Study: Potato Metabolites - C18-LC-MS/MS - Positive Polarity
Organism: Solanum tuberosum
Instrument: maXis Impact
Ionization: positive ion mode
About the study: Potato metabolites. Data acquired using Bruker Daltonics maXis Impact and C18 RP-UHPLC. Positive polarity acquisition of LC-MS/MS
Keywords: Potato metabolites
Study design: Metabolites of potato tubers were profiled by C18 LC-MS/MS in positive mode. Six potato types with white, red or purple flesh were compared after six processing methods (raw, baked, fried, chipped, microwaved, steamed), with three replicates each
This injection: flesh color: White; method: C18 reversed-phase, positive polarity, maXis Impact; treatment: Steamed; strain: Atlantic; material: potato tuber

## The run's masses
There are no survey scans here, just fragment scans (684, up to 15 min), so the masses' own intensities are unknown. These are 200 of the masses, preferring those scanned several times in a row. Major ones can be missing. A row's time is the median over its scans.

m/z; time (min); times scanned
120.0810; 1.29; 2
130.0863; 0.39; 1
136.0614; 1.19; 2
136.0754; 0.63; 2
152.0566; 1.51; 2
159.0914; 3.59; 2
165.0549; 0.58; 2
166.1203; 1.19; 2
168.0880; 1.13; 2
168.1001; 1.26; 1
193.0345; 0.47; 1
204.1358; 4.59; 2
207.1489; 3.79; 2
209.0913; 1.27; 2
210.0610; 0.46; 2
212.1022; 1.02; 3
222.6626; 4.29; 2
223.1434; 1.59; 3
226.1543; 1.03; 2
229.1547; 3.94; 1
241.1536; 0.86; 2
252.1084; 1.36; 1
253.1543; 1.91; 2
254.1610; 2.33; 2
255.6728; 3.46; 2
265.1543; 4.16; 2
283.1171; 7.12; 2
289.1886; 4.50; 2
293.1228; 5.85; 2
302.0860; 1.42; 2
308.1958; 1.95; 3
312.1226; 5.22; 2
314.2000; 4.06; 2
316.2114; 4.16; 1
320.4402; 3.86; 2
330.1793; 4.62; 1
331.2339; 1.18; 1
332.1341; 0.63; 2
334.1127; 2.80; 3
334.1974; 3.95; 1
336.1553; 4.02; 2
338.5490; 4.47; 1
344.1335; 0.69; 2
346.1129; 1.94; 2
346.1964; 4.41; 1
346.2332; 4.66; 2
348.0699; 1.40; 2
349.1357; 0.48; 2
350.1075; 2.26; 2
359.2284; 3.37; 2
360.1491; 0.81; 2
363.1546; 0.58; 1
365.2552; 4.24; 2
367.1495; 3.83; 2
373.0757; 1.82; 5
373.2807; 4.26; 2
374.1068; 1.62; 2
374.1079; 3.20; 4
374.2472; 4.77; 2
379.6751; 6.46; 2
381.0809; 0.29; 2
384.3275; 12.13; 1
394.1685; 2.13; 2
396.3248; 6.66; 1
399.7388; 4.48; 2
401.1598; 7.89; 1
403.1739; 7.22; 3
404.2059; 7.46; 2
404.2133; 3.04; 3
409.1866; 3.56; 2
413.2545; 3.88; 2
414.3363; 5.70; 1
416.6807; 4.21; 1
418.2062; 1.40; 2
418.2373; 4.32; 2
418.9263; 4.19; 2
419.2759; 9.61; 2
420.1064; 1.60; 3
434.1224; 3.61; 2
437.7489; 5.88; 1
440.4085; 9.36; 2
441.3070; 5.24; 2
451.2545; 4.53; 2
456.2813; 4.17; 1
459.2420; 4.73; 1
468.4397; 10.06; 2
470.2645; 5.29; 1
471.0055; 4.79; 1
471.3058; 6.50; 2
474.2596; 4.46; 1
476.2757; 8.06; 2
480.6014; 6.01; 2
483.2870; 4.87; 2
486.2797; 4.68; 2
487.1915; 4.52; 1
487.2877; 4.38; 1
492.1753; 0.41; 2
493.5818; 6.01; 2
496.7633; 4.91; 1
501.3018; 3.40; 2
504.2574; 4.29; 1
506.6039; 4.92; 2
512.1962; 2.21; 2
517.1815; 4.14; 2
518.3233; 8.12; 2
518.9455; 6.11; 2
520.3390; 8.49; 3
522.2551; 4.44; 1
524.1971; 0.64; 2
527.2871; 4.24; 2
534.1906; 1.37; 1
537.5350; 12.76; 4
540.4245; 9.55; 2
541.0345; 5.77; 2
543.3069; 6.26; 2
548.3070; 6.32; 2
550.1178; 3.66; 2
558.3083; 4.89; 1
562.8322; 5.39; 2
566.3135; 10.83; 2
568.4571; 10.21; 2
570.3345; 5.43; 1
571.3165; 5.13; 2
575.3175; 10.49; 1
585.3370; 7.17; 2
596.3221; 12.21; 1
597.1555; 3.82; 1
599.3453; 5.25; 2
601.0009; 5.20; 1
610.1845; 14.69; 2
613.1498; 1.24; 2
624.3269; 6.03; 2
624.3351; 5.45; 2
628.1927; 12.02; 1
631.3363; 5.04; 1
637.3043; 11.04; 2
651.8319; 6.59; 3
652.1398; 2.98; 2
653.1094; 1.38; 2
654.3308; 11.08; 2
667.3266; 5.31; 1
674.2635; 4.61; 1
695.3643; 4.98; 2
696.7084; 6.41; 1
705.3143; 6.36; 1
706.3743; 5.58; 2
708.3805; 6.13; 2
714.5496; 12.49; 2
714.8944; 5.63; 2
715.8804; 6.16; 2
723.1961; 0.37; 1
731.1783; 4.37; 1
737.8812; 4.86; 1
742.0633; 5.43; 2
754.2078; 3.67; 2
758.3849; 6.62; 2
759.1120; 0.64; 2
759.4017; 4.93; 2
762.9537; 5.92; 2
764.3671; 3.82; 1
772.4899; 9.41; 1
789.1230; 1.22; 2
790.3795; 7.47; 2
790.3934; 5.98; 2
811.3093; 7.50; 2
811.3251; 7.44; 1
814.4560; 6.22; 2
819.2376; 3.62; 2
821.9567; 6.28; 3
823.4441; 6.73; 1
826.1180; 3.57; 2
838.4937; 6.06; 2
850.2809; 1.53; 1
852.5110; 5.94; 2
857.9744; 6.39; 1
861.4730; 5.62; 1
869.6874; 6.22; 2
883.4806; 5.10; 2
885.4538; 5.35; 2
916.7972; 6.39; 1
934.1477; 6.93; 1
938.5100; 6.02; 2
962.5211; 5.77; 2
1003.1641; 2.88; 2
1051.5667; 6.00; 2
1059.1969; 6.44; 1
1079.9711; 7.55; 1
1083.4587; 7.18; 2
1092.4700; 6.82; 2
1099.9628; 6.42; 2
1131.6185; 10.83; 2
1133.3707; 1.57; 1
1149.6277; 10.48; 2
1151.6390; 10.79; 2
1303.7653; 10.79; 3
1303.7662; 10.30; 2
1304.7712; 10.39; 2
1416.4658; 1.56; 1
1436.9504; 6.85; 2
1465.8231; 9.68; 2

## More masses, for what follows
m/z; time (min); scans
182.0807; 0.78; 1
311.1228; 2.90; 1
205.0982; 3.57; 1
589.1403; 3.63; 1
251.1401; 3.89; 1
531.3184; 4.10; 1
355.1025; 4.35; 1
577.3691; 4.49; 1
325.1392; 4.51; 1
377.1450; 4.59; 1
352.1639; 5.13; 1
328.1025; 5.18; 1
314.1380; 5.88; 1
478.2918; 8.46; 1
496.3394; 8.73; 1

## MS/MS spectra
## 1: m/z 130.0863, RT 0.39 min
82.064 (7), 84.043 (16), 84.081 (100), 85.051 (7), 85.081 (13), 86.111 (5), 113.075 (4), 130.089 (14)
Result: [M+H]+ of C6H11NO2; best candidate, uncertain: Pipecolic acid, O=C(O)C1CCCCN1. (p = 0.68). Class: Carboxylic acids and derivatives.
Ranked candidates for C6H11NO2 [M+H]+:
- Pipecolic acid, O=C(O)C1CCCCN1: 68%
- other: 32%
Annotated peaks:
- 82.064 C5H8N+ (CH4O2 lost)
- 84.043 C4H6NO+ (C2H6O lost)
- 84.081 C5H10N+ (CH2O2 lost)

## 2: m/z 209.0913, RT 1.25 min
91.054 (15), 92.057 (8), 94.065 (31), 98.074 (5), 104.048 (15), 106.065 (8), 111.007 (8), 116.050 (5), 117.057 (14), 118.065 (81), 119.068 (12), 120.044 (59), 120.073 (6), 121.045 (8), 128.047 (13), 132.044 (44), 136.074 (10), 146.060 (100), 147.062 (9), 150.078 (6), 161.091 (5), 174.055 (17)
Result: Formula C10H12N2O3, ion [M+H]+. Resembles Kynurenine (c1ccc(N)c(C(=O)CC(N)C(=O)O)c1) but not peak for peak; possibly an isomer.
Annotated peaks:
- 91.054 C7H7+
- 94.065 C6H8N+
- 104.048 C7H6N+
- 117.057 C8H7N+•
- 118.065 C8H8N+ (C2H5NO3 lost)
- 120.044 C7H6NO+ (C3H7NO2 lost)
- 132.044 C8H6NO+ (C2H7NO2 lost)
- 136.074 C8H10NO+ (C2H3NO2 lost)
- 146.060 C9H8NO+ (CH5NO2 lost)
- 174.055 C10H8NO2+ (H2O + NH3 lost)

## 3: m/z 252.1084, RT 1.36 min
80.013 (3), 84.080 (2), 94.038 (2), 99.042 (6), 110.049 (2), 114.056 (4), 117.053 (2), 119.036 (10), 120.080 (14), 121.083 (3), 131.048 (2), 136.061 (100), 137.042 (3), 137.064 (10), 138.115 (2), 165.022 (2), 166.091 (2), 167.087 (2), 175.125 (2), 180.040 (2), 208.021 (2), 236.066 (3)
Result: [M+H]+ of C10H13N5O3; best candidate, uncertain: Deoxyadenosine, Nc1ncnc2c1ncn2C1CC(O)C(CO)O1. (p = 0.56).
Ranked candidates for C10H13N5O3 [M+H]+:
- Deoxyadenosine, Nc1ncnc2c1ncn2C1CC(O)C(CO)O1: 56%
- 5'-deoxyadenosine, CC1OC(n2cnc3c(N)ncnc32)C(O)C1O: 4%
- cordycepin, Nc1ncnc2c1ncn2C1OC(CO)CC1O: 4%
- other: 36%
Annotated peaks:
- 136.061 C5H6N5+

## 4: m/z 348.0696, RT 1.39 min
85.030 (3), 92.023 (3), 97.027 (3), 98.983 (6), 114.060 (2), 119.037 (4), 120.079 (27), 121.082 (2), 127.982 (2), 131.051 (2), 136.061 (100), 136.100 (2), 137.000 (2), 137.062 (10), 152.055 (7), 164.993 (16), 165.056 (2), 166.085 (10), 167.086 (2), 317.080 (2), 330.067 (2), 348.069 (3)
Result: Formula C10H14N5O7P, ion [M+H]+. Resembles 3'-AMP (Nc1ncnc2c1ncn2C1OC(CO)C(OP(=O)(O)O)C1O) but not peak for peak; possibly an isomer.
Annotated peaks:
- 97.027 C5H5O2+
- 98.983 H4O4P+
- 348.069 C10H15N5O7P+ precursor

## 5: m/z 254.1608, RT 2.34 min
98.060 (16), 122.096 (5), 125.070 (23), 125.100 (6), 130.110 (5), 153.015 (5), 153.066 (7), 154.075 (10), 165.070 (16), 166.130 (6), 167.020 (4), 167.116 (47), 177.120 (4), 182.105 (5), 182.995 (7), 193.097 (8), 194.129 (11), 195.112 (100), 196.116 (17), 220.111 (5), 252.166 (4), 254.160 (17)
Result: Tentatively Verpacamide A, NC(N)=NCCCC1NC(=O)C2CCCN2C1=O or a related isomer (C11H19N5O2, [M+H]+). (p = 0.63).
Annotated peaks:
- 98.060 C5H8NO+
- 122.096 C8H12N+
- 125.070 C6H9N2O+
- 153.066 C7H9N2O2+
- 167.116 C9H15N2O+ (C2H5N3O lost)
- 193.097 C10H13N2O2+ (CH7N3 lost)
- 194.129 C10H16N3O+ (CH4N2O lost)
- 195.112 C10H15N2O2+ (CH5N3 lost)
- 254.160 C11H20N5O2+ precursor

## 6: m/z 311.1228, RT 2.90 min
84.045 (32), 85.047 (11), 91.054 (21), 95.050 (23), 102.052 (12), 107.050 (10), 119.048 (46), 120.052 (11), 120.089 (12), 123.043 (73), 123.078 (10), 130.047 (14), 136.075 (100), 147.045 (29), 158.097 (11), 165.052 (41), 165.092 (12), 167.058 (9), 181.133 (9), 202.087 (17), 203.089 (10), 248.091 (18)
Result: Likely Glutamyltyrosine, NC(CCC(=O)NC(Cc1ccc(O)cc1)C(=O)O)C(=O)O (C14H18N2O6, [M+H]+). (p = 0.77). Class: Carboxylic acids and derivatives.
Ranked candidates for C14H18N2O6 [M+H]+:
- Glutamyltyrosine, NC(CCC(=O)NC(Cc1ccc(O)cc1)C(=O)O)C(=O)O: 77%
- other: 23%
Annotated peaks:
- 84.045 C4H6NO+
- 91.054 C7H7+ benzyl/tropylium
- 95.050 C6H7O+ (piece *c1ccc(O)cc1)
- 107.050 C7H7O+ hydroxybenzyl
- 119.048 C8H7O+
- 123.043 C7H7O2+
- 136.075 C8H10NO+ tyrosine immonium
- 158.097 C11H12N+
- 165.092 C10H13O2+
- 181.133 C10H17N2O+
- 202.087 C12H12NO2+
- 203.089 C9H15O5+
- 248.091 C13H14NO4+ (CH5NO2 lost)

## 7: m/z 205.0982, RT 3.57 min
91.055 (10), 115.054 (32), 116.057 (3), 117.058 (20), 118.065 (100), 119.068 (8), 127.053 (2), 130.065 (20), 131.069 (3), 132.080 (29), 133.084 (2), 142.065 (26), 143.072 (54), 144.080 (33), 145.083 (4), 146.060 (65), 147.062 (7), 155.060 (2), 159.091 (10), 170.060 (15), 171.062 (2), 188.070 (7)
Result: Neutral formula C11H12N2O2 ([M+H]+); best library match Tryptophan, SMILES NC(Cc1c[nH]c2ccccc12)C(=O)O.
Annotated peaks:
- 91.055 C7H7+
- 115.054 C9H7+ (C2H6N2O2 lost)
- 117.058 C8H7N+•
- 118.065 C8H8N+ (piece *c1c[nH]c2ccccc12)
- 127.053 C10H7+ (CH6N2O2 lost)
- 130.065 C9H8N+ indolylmethyl (quinolinium)
- 132.080 C9H10N+ (piece *Cc1c[nH]c2ccccc12)
- 142.065 C10H8N+ (CH5NO2 lost)
- 143.072 C10H9N+•
- 144.080 C10H10N+ (CH3NO2 lost)
- 146.060 C9H8NO+ (C2H5NO lost)
- 159.091 C10H11N2+ tryptophan immonium
- 170.060 C11H8NO+ (H2O + NH3 lost)
- 188.070 C11H10NO2+ (NH3 lost)

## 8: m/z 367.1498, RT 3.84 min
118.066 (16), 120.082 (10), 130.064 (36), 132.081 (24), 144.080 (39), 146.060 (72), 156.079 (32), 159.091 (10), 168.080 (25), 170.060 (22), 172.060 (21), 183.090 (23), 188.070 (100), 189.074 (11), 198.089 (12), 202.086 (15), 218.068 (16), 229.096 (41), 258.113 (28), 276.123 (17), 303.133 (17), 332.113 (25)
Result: Neutral formula C17H22N2O7 ([M+H]+); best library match 1-beta-D-Glucopyranosyl-L-tryptophan, SMILES NC(Cc1cn(C2OC(CO)C(O)C(O)C2O)c2ccccc12)C(=O)O.
Annotated peaks:
- 118.066 C8H8N+
- 130.064 C9H8N+ indolylmethyl (quinolinium)
- 132.081 C9H10N+
- 144.080 C10H10N+
- 146.060 C9H8NO+
- 159.091 C10H11N2+ tryptophan immonium
- 168.080 C12H10N+
- 170.060 C11H8NO+
- 172.060 C7H10NO4+
- 183.090 C12H11N2+
- 188.070 C11H10NO2+
- 198.089 C13H12NO+
- 202.086 C12H12NO2+
- 218.068 C11H10N2O3+•
- 229.096 C13H13N2O2+
- 258.113 C15H16NO3+
- 276.123 C15H18NO4+ (C2H5NO3 lost)
- 303.133 C16H19N2O4+ (CH2O2 + H2O lost)
- 332.113 C17H18NO6+ (H2O + NH3 lost)

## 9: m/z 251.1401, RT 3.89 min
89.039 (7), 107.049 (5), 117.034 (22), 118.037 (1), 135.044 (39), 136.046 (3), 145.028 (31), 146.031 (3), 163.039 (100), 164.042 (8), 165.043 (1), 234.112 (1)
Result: Likely Caffeoyl putrescin, NCCCCNC(=O)C=Cc1ccc(O)c(O)c1 (C13H18N2O3, [M+H]+). (p = 0.88).
Ranked candidates for C13H18N2O3 [M+H]+:
- Caffeoyl putrescin, NCCCCNC(=O)C=Cc1ccc(O)c(O)c1: 88%
- other: 12%
Annotated peaks:
- 89.039 C7H5+
- 107.049 C7H7O+
- 117.034 C8H5O+
- 135.044 C8H7O2+ (piece *C=Cc1ccc(O)c(O)c1)
- 163.039 C9H7O3+ caffeoyl acylium

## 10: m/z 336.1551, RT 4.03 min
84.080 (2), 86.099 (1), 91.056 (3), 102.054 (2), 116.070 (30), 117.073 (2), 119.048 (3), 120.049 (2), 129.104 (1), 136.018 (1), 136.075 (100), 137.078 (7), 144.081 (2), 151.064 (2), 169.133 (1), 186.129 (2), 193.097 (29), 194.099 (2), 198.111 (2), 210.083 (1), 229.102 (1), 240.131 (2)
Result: Tentatively Gly-Tyr-Pro, NCC(=O)NC(Cc1ccc(O)cc1)C(=O)N1CCCC1C(=O)O or a related isomer (C16H21N3O5, [M+H]+). (p = 0.51).
Ranked candidates for C16H21N3O5 [M+H]+:
- Gly-Tyr-Pro, NCC(=O)NC(Cc1ccc(O)cc1)C(=O)N1CCCC1C(=O)O: 43%
- Tyr-Gly-Pro, NC(Cc1ccc(O)cc1)C(=O)NCC(=O)N1CCCC1C(=O)O: 5%
- other: 52%
Annotated peaks:
- 116.070 C5H10NO2+
- 136.075 C8H10NO+
- 193.097 C10H13N2O2+

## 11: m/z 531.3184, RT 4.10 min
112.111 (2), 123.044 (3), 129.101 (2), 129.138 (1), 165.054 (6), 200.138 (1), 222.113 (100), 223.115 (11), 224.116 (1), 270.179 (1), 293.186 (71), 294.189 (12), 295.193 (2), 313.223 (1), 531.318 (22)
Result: Likely Kukoamine A, O=C(CCc1ccc(O)c(O)c1)NCCCNCCCCNCCCNC(=O)CCc1ccc(O)c(O)c1 (C28H42N4O6, [M+H]+). (p = 0.80). Class: Phenols.
Ranked candidates for C28H42N4O6 [M+H]+:
- Kukoamine A, O=C(CCc1ccc(O)c(O)c1)NCCCNCCCCNCCCNC(=O)CCc1ccc(O)c(O)c1: 80%
- Kukoamine B, NCCCN(CCCCNCCCNC(=O)CCc1ccc(O)c(O)c1)C(=O)CCc1ccc(O)c(O)c1: 14%
- other: 6%
Annotated peaks:
- 165.054 C9H9O3+ (piece *C(=O)CCc1ccc(O)c(O)c1)
- 222.113 C12H16NO3+ (piece *CCCNC(=O)CCc1ccc(O)c(O)c1)
- 293.186 C16H25N2O3+ (piece *CCCCNCCCNC(=O)CCc1ccc(O)c(O)c1)
- 531.318 C28H43N4O6+ precursor

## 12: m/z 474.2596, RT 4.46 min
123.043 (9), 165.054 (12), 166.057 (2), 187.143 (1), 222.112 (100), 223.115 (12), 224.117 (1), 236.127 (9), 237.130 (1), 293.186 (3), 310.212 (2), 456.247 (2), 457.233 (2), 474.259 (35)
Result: Likely Di-dihydrocaffeoyl spermidine, O=C(CCc1ccc(O)c(O)c1)NCCCCNCCCNC(=O)CCc1ccc(O)c(O)c1 (C25H35N3O6, [M+H]+). (p = 0.81). Class: Phenols.
Ranked candidates for C25H35N3O6 [M+H]+:
- Di-dihydrocaffeoyl spermidine, O=C(CCc1ccc(O)c(O)c1)NCCCCNCCCNC(=O)CCc1ccc(O)c(O)c1: 81%
- NCCCCN(CCCNC(=O)CCc1ccc(O)c(O)c1)C(=O)CCc1ccc(O)c(O)c1: 6%
- NCCCNCCCCN(C(=O)CCc1ccc(O)c(O)c1)C(=O)CCc1ccc(O)c(O)c1: 3%
- NCCCN(CCCCNC(=O)CCc1ccc(O)c(O)c1)C(=O)CCc1ccc(O)c(O)c1: 3%
- other: 7%
Annotated peaks:
- 123.043 C7H7O2+ (piece *Cc1ccc(O)c(O)c1)
- 165.054 C9H9O3+ (piece *C(=O)CCc1ccc(O)c(O)c1)
- 222.112 C12H16NO3+ (piece *CCCNC(=O)CCc1ccc(O)c(O)c1)
- 236.127 C13H18NO3+ (piece *CCCCNC(=O)CCc1ccc(O)c(O)c1)
- 474.259 C25H36N3O6+ precursor

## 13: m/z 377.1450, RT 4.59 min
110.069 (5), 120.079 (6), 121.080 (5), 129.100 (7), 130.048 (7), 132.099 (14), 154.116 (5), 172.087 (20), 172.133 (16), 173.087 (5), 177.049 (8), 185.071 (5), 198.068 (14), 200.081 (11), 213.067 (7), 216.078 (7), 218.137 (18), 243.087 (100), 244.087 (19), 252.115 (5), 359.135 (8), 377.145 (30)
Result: [M+H]+ of C17H20N4O6; best candidate, uncertain: Riboflavin, Cc1cc2nc3c(=O)[nH]c(=O)nc-3n(CC(O)C(O)C(O)CO)c2cc1C. (p = 0.66).
Ranked candidates for C17H20N4O6 [M+H]+:
- Riboflavin, Cc1cc2nc3c(=O)[nH]c(=O)nc-3n(CC(O)C(O)C(O)CO)c2cc1C: 66%
- Cc1cc2nc(-c3nnco3)c(=O)n(CC(O)C(O)C(O)CO)c2cc1C: 9%
- Cc1cc2nc3[nH]c(=O)n(CC(O)C(O)C(O)CO)c(=O)c3nc2cc1C: 7%
- Cc1cccc2c1nc1c(=O)n(C)c(=O)nc-1n2CC(O)C(O)C(O)CO: 4%
- other: 14%
Annotated peaks:
- 172.087 C10H10N3+
- 177.049 C5H9N2O5+
- 185.071 C11H9N2O+
- 198.068 C13H10O2+•
- 200.081 C11H10N3O+
- 244.087 C16H10N3+
- 359.135 C17H19N4O5+ (H2O lost)
- 377.145 C17H21N4O6+ precursor

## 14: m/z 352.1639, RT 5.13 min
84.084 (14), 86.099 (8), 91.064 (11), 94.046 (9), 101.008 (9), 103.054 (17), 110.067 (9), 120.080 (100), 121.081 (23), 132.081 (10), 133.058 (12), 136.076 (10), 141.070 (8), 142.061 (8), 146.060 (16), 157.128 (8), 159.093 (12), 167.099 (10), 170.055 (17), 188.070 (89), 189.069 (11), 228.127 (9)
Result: Tentatively H-phe-trp-oh, NC(Cc1ccccc1)C(=O)NC(Cc1c[nH]c2ccccc12)C(=O)O or a related isomer (C20H21N3O3, [M+H]+). (p = 0.58).
Ranked candidates for C20H21N3O3 [M+H]+:
- H-phe-trp-oh, NC(Cc1ccccc1)C(=O)NC(Cc1c[nH]c2ccccc12)C(=O)O: 34%
- other: 66%
Annotated peaks:
- 103.054 C8H7+
- 132.081 C9H10N+
- 136.076 C8H10NO+
- 141.070 C11H9+
- 142.061 C5H8N3O2+
- 146.060 C9H8NO+
- 170.055 C6H8N3O3+
- 188.070 C11H10NO2+
- 189.069 C15H9+

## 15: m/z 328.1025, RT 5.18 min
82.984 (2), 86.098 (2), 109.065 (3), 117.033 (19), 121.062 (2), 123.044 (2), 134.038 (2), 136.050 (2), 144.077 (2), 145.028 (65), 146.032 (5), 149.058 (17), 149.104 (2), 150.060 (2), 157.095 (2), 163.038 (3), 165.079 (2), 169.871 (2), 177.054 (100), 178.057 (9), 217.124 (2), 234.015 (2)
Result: Tentative: feruloyl malate (C14H14O8, [M+NH4]+), COc1cc(C=CC(=O)OC(CC(=O)O)C(=O)O)ccc1O, or a close isomer.
Annotated peaks:
- 117.033 C8H5O+
- 145.028 C9H5O2+
- 149.058 C9H9O2+
- 177.054 C10H9O3+

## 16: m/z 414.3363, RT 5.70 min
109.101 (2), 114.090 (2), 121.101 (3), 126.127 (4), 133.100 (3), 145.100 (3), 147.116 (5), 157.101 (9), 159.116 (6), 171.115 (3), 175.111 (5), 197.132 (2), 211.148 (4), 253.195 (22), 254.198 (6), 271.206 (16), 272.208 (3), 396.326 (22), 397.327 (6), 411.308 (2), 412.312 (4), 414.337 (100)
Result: [M+H]+, C27H43NO2, CC1CCC2(NC1)OC1CC3C4CC=C5CC(O)CCC5(C)C4CCC3(C)C1C2C, Solasodine [level 2].
Annotated peaks:
- 109.101 C8H13+
- 114.090 C6H12NO+
- 121.101 C9H13+
- 126.127 C8H16N+
- 133.100 C10H13+
- 145.100 C11H13+
- 147.116 C11H15+
- 157.101 C12H13+
- 159.116 C12H15+
- 171.115 C13H15+
- 175.111 C12H15O+
- 197.132 C15H17+
- 211.148 C16H19+
- 253.195 C19H25+
- 271.206 C19H27O+
- 396.326 C27H42NO+ (H2O lost)
- 414.337 C27H44NO2+ precursor

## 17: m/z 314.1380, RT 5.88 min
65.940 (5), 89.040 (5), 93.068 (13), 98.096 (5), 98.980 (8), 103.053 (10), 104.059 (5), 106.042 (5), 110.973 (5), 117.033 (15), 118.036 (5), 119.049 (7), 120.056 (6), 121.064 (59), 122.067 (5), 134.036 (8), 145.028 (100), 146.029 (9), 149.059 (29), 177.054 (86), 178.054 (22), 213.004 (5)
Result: C18H19NO4, [M+H]+: feruloyltyramine or an isomer (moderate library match). COc1cc(C=CC(O)=NCCc2ccc(O)cc2)ccc1O.
Annotated peaks:
- 93.068 C7H9+
- 117.033 C8H5O+
- 121.064 C8H9O+
- 145.028 C9H5O2+
- 149.059 C9H9O2+
- 177.054 C10H9O3+

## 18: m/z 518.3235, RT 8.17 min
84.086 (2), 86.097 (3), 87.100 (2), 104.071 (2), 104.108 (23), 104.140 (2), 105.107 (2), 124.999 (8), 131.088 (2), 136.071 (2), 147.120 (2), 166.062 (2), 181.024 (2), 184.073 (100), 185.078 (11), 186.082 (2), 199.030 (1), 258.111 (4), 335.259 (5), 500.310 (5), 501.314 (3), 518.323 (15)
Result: Lipid: LPC 18:3 (C26H48NO7P, [M+H]+).
Annotated peaks:
- 104.108 C5H14NO+
- 124.999 C2H6O4P+
- 184.073 C5H15NO4P+
- 335.259 C21H35O3+
- 500.310 C26H47NO6P+ (H2O lost)
- 518.323 C26H49NO7P+ precursor

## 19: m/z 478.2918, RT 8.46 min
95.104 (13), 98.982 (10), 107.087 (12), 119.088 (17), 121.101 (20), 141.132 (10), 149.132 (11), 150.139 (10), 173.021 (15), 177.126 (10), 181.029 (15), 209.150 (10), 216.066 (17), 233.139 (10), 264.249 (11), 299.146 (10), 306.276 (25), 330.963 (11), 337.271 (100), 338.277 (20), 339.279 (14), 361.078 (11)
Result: Level 3: LPE 18:2 | C23H44NO7P | [M+H]+.
Annotated peaks:
- 121.101 C9H13+
- 149.132 C11H17+
- 173.021 C3H10O6P+
- 177.126 C12H17O+
- 216.066 C12H10NO3+
- 337.271 C21H37O3+

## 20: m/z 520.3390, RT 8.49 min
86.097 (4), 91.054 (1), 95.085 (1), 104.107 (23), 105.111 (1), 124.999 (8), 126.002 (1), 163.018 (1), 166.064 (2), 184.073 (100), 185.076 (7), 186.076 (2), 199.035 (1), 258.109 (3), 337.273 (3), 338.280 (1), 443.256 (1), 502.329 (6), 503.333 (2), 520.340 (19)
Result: Fragments are those of a lysophosphatidylcholine. Mass fits LPC 18:2, C26H50NO7P, as [M+H]+.
Annotated peaks:
- 86.097 C5H12N+
- 104.107 C5H14NO+
- 124.999 C2H6O4P+
- 184.073 C5H15NO4P+
- 502.329 C26H49NO6P+ (H2O lost)
- 520.340 C26H51NO7P+ precursor

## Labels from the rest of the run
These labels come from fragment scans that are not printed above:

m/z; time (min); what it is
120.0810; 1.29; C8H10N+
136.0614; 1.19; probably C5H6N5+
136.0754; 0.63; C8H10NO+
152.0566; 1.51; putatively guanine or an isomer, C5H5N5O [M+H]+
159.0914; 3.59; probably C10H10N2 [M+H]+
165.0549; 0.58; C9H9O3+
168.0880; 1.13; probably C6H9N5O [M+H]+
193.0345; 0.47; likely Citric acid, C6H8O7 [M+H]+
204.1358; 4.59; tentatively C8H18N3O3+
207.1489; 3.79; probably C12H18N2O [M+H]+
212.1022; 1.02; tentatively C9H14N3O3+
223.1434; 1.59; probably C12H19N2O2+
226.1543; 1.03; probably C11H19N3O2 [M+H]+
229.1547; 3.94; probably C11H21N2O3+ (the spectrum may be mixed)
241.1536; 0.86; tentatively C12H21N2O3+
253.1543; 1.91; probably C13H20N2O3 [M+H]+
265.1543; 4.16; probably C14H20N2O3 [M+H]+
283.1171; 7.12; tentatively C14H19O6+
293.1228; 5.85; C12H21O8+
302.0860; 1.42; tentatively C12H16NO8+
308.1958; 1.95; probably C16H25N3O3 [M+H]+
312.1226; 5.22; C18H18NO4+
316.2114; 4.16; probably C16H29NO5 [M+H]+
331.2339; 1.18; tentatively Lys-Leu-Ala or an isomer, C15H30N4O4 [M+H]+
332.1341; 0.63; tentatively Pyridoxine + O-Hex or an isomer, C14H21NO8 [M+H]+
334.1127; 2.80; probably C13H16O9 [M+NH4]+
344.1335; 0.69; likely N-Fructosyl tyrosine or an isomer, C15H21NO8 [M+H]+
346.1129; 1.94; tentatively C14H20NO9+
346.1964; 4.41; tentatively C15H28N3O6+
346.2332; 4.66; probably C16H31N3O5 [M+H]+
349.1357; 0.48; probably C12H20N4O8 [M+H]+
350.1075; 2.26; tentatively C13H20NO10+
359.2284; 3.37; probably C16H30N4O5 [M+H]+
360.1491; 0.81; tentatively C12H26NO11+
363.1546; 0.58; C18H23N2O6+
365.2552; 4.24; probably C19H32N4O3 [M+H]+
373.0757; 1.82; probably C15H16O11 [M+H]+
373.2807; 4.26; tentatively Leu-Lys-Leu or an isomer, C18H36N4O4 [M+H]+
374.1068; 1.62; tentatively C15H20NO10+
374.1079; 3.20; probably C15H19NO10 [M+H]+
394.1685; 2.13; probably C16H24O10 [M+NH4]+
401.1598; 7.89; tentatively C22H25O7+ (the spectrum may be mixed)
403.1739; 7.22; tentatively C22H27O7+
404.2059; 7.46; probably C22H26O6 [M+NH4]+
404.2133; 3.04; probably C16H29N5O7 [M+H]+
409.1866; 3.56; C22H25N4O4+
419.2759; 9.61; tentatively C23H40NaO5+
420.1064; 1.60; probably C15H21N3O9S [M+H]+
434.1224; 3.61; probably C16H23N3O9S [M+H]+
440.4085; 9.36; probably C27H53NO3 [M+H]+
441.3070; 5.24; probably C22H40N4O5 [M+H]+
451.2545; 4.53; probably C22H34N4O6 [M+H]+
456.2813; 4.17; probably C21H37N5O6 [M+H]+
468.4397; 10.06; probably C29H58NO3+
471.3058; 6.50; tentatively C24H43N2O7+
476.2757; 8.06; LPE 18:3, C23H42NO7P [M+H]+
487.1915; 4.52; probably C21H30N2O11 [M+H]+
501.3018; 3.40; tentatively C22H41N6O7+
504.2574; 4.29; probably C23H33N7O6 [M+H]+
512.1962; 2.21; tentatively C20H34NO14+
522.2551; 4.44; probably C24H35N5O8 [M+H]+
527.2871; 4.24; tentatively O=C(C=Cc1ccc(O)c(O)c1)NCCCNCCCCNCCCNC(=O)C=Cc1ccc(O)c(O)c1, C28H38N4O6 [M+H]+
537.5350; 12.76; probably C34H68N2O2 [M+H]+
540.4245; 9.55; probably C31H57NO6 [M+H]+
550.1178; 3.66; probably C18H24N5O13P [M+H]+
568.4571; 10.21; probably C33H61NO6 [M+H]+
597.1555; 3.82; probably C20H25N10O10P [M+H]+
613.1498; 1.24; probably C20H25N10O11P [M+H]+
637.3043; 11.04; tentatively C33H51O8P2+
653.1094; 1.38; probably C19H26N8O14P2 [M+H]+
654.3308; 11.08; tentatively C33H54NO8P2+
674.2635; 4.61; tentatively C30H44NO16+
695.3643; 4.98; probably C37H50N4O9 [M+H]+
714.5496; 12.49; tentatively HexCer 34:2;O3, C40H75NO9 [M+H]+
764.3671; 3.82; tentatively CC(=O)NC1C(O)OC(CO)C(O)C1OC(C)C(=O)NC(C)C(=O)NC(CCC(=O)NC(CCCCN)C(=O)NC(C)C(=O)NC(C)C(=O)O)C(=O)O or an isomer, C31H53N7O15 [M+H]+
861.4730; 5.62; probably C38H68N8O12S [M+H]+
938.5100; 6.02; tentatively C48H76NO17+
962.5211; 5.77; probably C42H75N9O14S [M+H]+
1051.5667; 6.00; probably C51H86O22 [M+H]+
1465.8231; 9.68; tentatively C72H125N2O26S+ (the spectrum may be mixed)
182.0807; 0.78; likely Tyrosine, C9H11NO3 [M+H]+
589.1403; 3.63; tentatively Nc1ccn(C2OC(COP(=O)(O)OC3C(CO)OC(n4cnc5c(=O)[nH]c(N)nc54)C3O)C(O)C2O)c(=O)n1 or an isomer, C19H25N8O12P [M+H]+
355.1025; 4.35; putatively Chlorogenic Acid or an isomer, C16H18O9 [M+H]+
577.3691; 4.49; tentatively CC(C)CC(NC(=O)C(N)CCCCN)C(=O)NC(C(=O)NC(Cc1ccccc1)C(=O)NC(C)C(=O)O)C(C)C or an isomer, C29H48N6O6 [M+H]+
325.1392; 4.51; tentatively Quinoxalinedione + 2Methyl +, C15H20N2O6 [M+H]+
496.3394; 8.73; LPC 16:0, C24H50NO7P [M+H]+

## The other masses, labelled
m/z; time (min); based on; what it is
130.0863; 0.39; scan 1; tentatively Pipecolic acid, C6H11NO2 [M+H]+
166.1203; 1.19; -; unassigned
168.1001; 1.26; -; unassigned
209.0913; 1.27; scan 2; tentatively Kynurenine or an isomer, C10H12N2O3 [M+H]+
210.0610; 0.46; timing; probably [M+NH4]+ of the molecule that gives 193.0345 (likely Citric acid)
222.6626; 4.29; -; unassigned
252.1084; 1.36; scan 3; tentatively Deoxyadenosine, C10H13N5O3 [M+H]+
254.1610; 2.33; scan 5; tentatively Verpacamide A or an isomer, C11H19N5O2 [M+H]+
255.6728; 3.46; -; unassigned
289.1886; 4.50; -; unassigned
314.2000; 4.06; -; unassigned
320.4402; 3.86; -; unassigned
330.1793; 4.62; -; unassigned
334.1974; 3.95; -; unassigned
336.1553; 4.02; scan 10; tentatively Gly-Tyr-Pro or an isomer, C16H21N3O5 [M+H]+
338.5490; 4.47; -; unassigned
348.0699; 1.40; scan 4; tentatively 3'-AMP or an isomer, C10H14N5O7P [M+H]+
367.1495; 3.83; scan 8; putatively 1-beta-D-Glucopyranosyl-L-tryptophan, C17H22N2O7 [M+H]+
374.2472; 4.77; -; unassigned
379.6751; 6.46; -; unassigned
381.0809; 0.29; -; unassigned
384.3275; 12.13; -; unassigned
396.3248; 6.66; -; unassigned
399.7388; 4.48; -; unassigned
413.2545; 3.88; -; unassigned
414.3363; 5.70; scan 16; putatively Solasodine, C27H43NO2 [M+H]+
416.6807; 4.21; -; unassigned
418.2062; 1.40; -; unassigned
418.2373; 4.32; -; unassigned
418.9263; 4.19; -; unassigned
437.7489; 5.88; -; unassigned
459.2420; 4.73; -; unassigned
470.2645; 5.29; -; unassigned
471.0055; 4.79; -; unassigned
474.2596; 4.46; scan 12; likely Di-dihydrocaffeoyl spermidine, C25H35N3O6 [M+H]+
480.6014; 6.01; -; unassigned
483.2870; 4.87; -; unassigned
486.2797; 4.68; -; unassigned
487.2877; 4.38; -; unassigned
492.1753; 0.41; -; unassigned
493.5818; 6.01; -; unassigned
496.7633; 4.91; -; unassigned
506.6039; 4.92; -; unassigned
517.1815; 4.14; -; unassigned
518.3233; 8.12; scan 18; LPC 18:3, C26H48NO7P [M+H]+
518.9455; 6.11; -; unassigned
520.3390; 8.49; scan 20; LPC 18:2, C26H50NO7P [M+H]+
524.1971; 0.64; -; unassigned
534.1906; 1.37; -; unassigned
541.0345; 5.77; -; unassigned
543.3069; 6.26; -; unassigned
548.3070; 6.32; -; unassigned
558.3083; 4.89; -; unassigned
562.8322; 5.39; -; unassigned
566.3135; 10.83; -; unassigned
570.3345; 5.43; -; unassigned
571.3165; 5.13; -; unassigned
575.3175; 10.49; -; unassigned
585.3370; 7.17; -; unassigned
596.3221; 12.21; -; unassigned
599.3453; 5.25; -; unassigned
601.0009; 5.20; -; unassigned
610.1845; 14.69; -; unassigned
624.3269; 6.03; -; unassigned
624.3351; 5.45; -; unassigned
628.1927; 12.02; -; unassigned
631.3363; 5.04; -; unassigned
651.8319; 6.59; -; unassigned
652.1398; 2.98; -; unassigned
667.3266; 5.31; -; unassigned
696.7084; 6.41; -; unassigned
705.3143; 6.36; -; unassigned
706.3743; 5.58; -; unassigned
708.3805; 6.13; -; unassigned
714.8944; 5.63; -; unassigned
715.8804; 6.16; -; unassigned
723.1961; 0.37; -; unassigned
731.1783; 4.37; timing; probably [2M+Na]+ of the molecule that gives 355.1025 (putatively Chlorogenic Acid or an isomer)
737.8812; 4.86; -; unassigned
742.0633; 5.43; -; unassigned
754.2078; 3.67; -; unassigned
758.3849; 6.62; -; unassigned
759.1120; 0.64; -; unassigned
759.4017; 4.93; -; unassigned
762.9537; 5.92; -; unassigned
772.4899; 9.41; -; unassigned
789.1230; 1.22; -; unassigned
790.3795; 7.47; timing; probably [2M+NH4]+ of the molecule that gives 404.2059 (C22H26O6)
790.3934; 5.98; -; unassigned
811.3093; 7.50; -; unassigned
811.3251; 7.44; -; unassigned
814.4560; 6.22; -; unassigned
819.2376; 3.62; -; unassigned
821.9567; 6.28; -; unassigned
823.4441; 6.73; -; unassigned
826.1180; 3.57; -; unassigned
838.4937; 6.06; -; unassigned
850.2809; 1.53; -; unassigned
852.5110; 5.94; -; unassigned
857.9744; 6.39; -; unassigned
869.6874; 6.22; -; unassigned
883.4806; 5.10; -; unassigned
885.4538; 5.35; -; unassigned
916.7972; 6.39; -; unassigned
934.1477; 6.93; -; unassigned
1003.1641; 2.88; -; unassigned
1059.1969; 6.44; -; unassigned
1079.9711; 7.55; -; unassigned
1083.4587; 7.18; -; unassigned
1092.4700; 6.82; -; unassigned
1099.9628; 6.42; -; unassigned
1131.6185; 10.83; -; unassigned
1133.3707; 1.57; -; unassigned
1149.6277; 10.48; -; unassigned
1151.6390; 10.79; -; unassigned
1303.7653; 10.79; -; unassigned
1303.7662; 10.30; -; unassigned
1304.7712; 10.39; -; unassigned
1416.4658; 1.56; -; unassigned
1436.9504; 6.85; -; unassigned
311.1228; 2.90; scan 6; likely Glutamyltyrosine, C14H18N2O6 [M+H]+
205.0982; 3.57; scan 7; putatively Tryptophan, C11H12N2O2 [M+H]+
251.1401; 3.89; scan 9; likely Caffeoyl putrescin, C13H18N2O3 [M+H]+
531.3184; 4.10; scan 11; likely Kukoamine A, C28H42N4O6 [M+H]+
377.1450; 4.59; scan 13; tentatively Riboflavin, C17H20N4O6 [M+H]+
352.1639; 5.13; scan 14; tentatively H-phe-trp-oh or an isomer, C20H21N3O3 [M+H]+
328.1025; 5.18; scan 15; tentatively feruloyl malate or an isomer, C14H14O8 [M+NH4]+
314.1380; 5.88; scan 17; tentatively feruloyltyramine or an isomer, C18H19NO4 [M+H]+
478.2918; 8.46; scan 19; LPE 18:2, C23H44NO7P [M+H]+

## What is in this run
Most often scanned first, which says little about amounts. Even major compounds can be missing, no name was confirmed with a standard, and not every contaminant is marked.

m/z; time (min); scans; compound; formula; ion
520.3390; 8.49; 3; LPC 18:2; C26H50NO7P; [M+H]+
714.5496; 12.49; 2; tentatively HexCer 34:2;O3; C40H75NO9; [M+H]+
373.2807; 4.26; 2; tentatively Leu-Lys-Leu or an isomer; C18H36N4O4; [M+H]+
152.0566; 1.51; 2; putatively guanine or an isomer; C5H5N5O; [M+H]+
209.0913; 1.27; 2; tentatively Kynurenine or an isomer; C10H12N2O3; [M+H]+
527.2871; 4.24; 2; tentatively O=C(C=Cc1ccc(O)c(O)c1)NCCCNCCCCNCCCNC(=O)C=Cc1ccc(O)c(O)c1; C28H38N4O6; [M+H]+
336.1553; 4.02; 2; tentatively Gly-Tyr-Pro or an isomer; C16H21N3O5; [M+H]+
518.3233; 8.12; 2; LPC 18:3; C26H48NO7P; [M+H]+
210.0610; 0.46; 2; likely Citric acid; C6H8O7; probably [M+NH4]+
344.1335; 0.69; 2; likely N-Fructosyl tyrosine or an isomer; C15H21NO8; [M+H]+
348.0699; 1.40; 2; tentatively 3'-AMP or an isomer; C10H14N5O7P; [M+H]+
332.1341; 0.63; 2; tentatively Pyridoxine + O-Hex or an isomer; C14H21NO8; [M+H]+
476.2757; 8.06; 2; LPE 18:3; C23H42NO7P; [M+H]+
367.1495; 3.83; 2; putatively 1-beta-D-Glucopyranosyl-L-tryptophan; C17H22N2O7; [M+H]+
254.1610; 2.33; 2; tentatively Verpacamide A or an isomer; C11H19N5O2; [M+H]+
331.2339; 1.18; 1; tentatively Lys-Leu-Ala or an isomer; C15H30N4O4; [M+H]+
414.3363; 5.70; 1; putatively Solasodine; C27H43NO2; [M+H]+
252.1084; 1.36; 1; tentatively Deoxyadenosine; C10H13N5O3; [M+H]+
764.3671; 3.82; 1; tentatively CC(=O)NC1C(O)OC(CO)C(O)C1OC(C)C(=O)NC(C)C(=O)NC(CCC(=O)NC(CCCCN)C(=O)NC(C)C(=O)NC(C)C(=O)O)C(=O)O or an isomer; C31H53N7O15; [M+H]+
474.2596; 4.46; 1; likely Di-dihydrocaffeoyl spermidine; C25H35N3O6; [M+H]+
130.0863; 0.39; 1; tentatively Pipecolic acid; C6H11NO2; [M+H]+
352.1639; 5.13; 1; tentatively H-phe-trp-oh or an isomer; C20H21N3O3; [M+H]+
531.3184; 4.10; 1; likely Kukoamine A; C28H42N4O6; [M+H]+
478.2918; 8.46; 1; LPE 18:2; C23H44NO7P; [M+H]+
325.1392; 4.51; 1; tentatively Quinoxalinedione + 2Methyl +; C15H20N2O6; [M+H]+
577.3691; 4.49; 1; tentatively CC(C)CC(NC(=O)C(N)CCCCN)C(=O)NC(C(=O)NC(Cc1ccccc1)C(=O)NC(C)C(=O)O)C(C)C or an isomer; C29H48N6O6; [M+H]+
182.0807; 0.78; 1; likely Tyrosine; C9H11NO3; [M+H]+
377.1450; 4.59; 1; tentatively Riboflavin; C17H20N4O6; [M+H]+
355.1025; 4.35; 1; putatively Chlorogenic Acid or an isomer; C16H18O9; [M+H]+
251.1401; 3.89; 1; likely Caffeoyl putrescin; C13H18N2O3; [M+H]+
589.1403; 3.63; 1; tentatively Nc1ccn(C2OC(COP(=O)(O)OC3C(CO)OC(n4cnc5c(=O)[nH]c(N)nc54)C3O)C(O)C2O)c(=O)n1 or an isomer; C19H25N8O12P; [M+H]+
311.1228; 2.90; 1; likely Glutamyltyrosine; C14H18N2O6; [M+H]+
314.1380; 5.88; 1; tentatively feruloyltyramine or an isomer; C18H19NO4; [M+H]+
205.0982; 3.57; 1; putatively Tryptophan; C11H12N2O2; [M+H]+
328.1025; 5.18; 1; tentatively feruloyl malate or an isomer; C14H14O8; [M+NH4]+
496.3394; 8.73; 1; LPC 16:0; C24H50NO7P; [M+H]+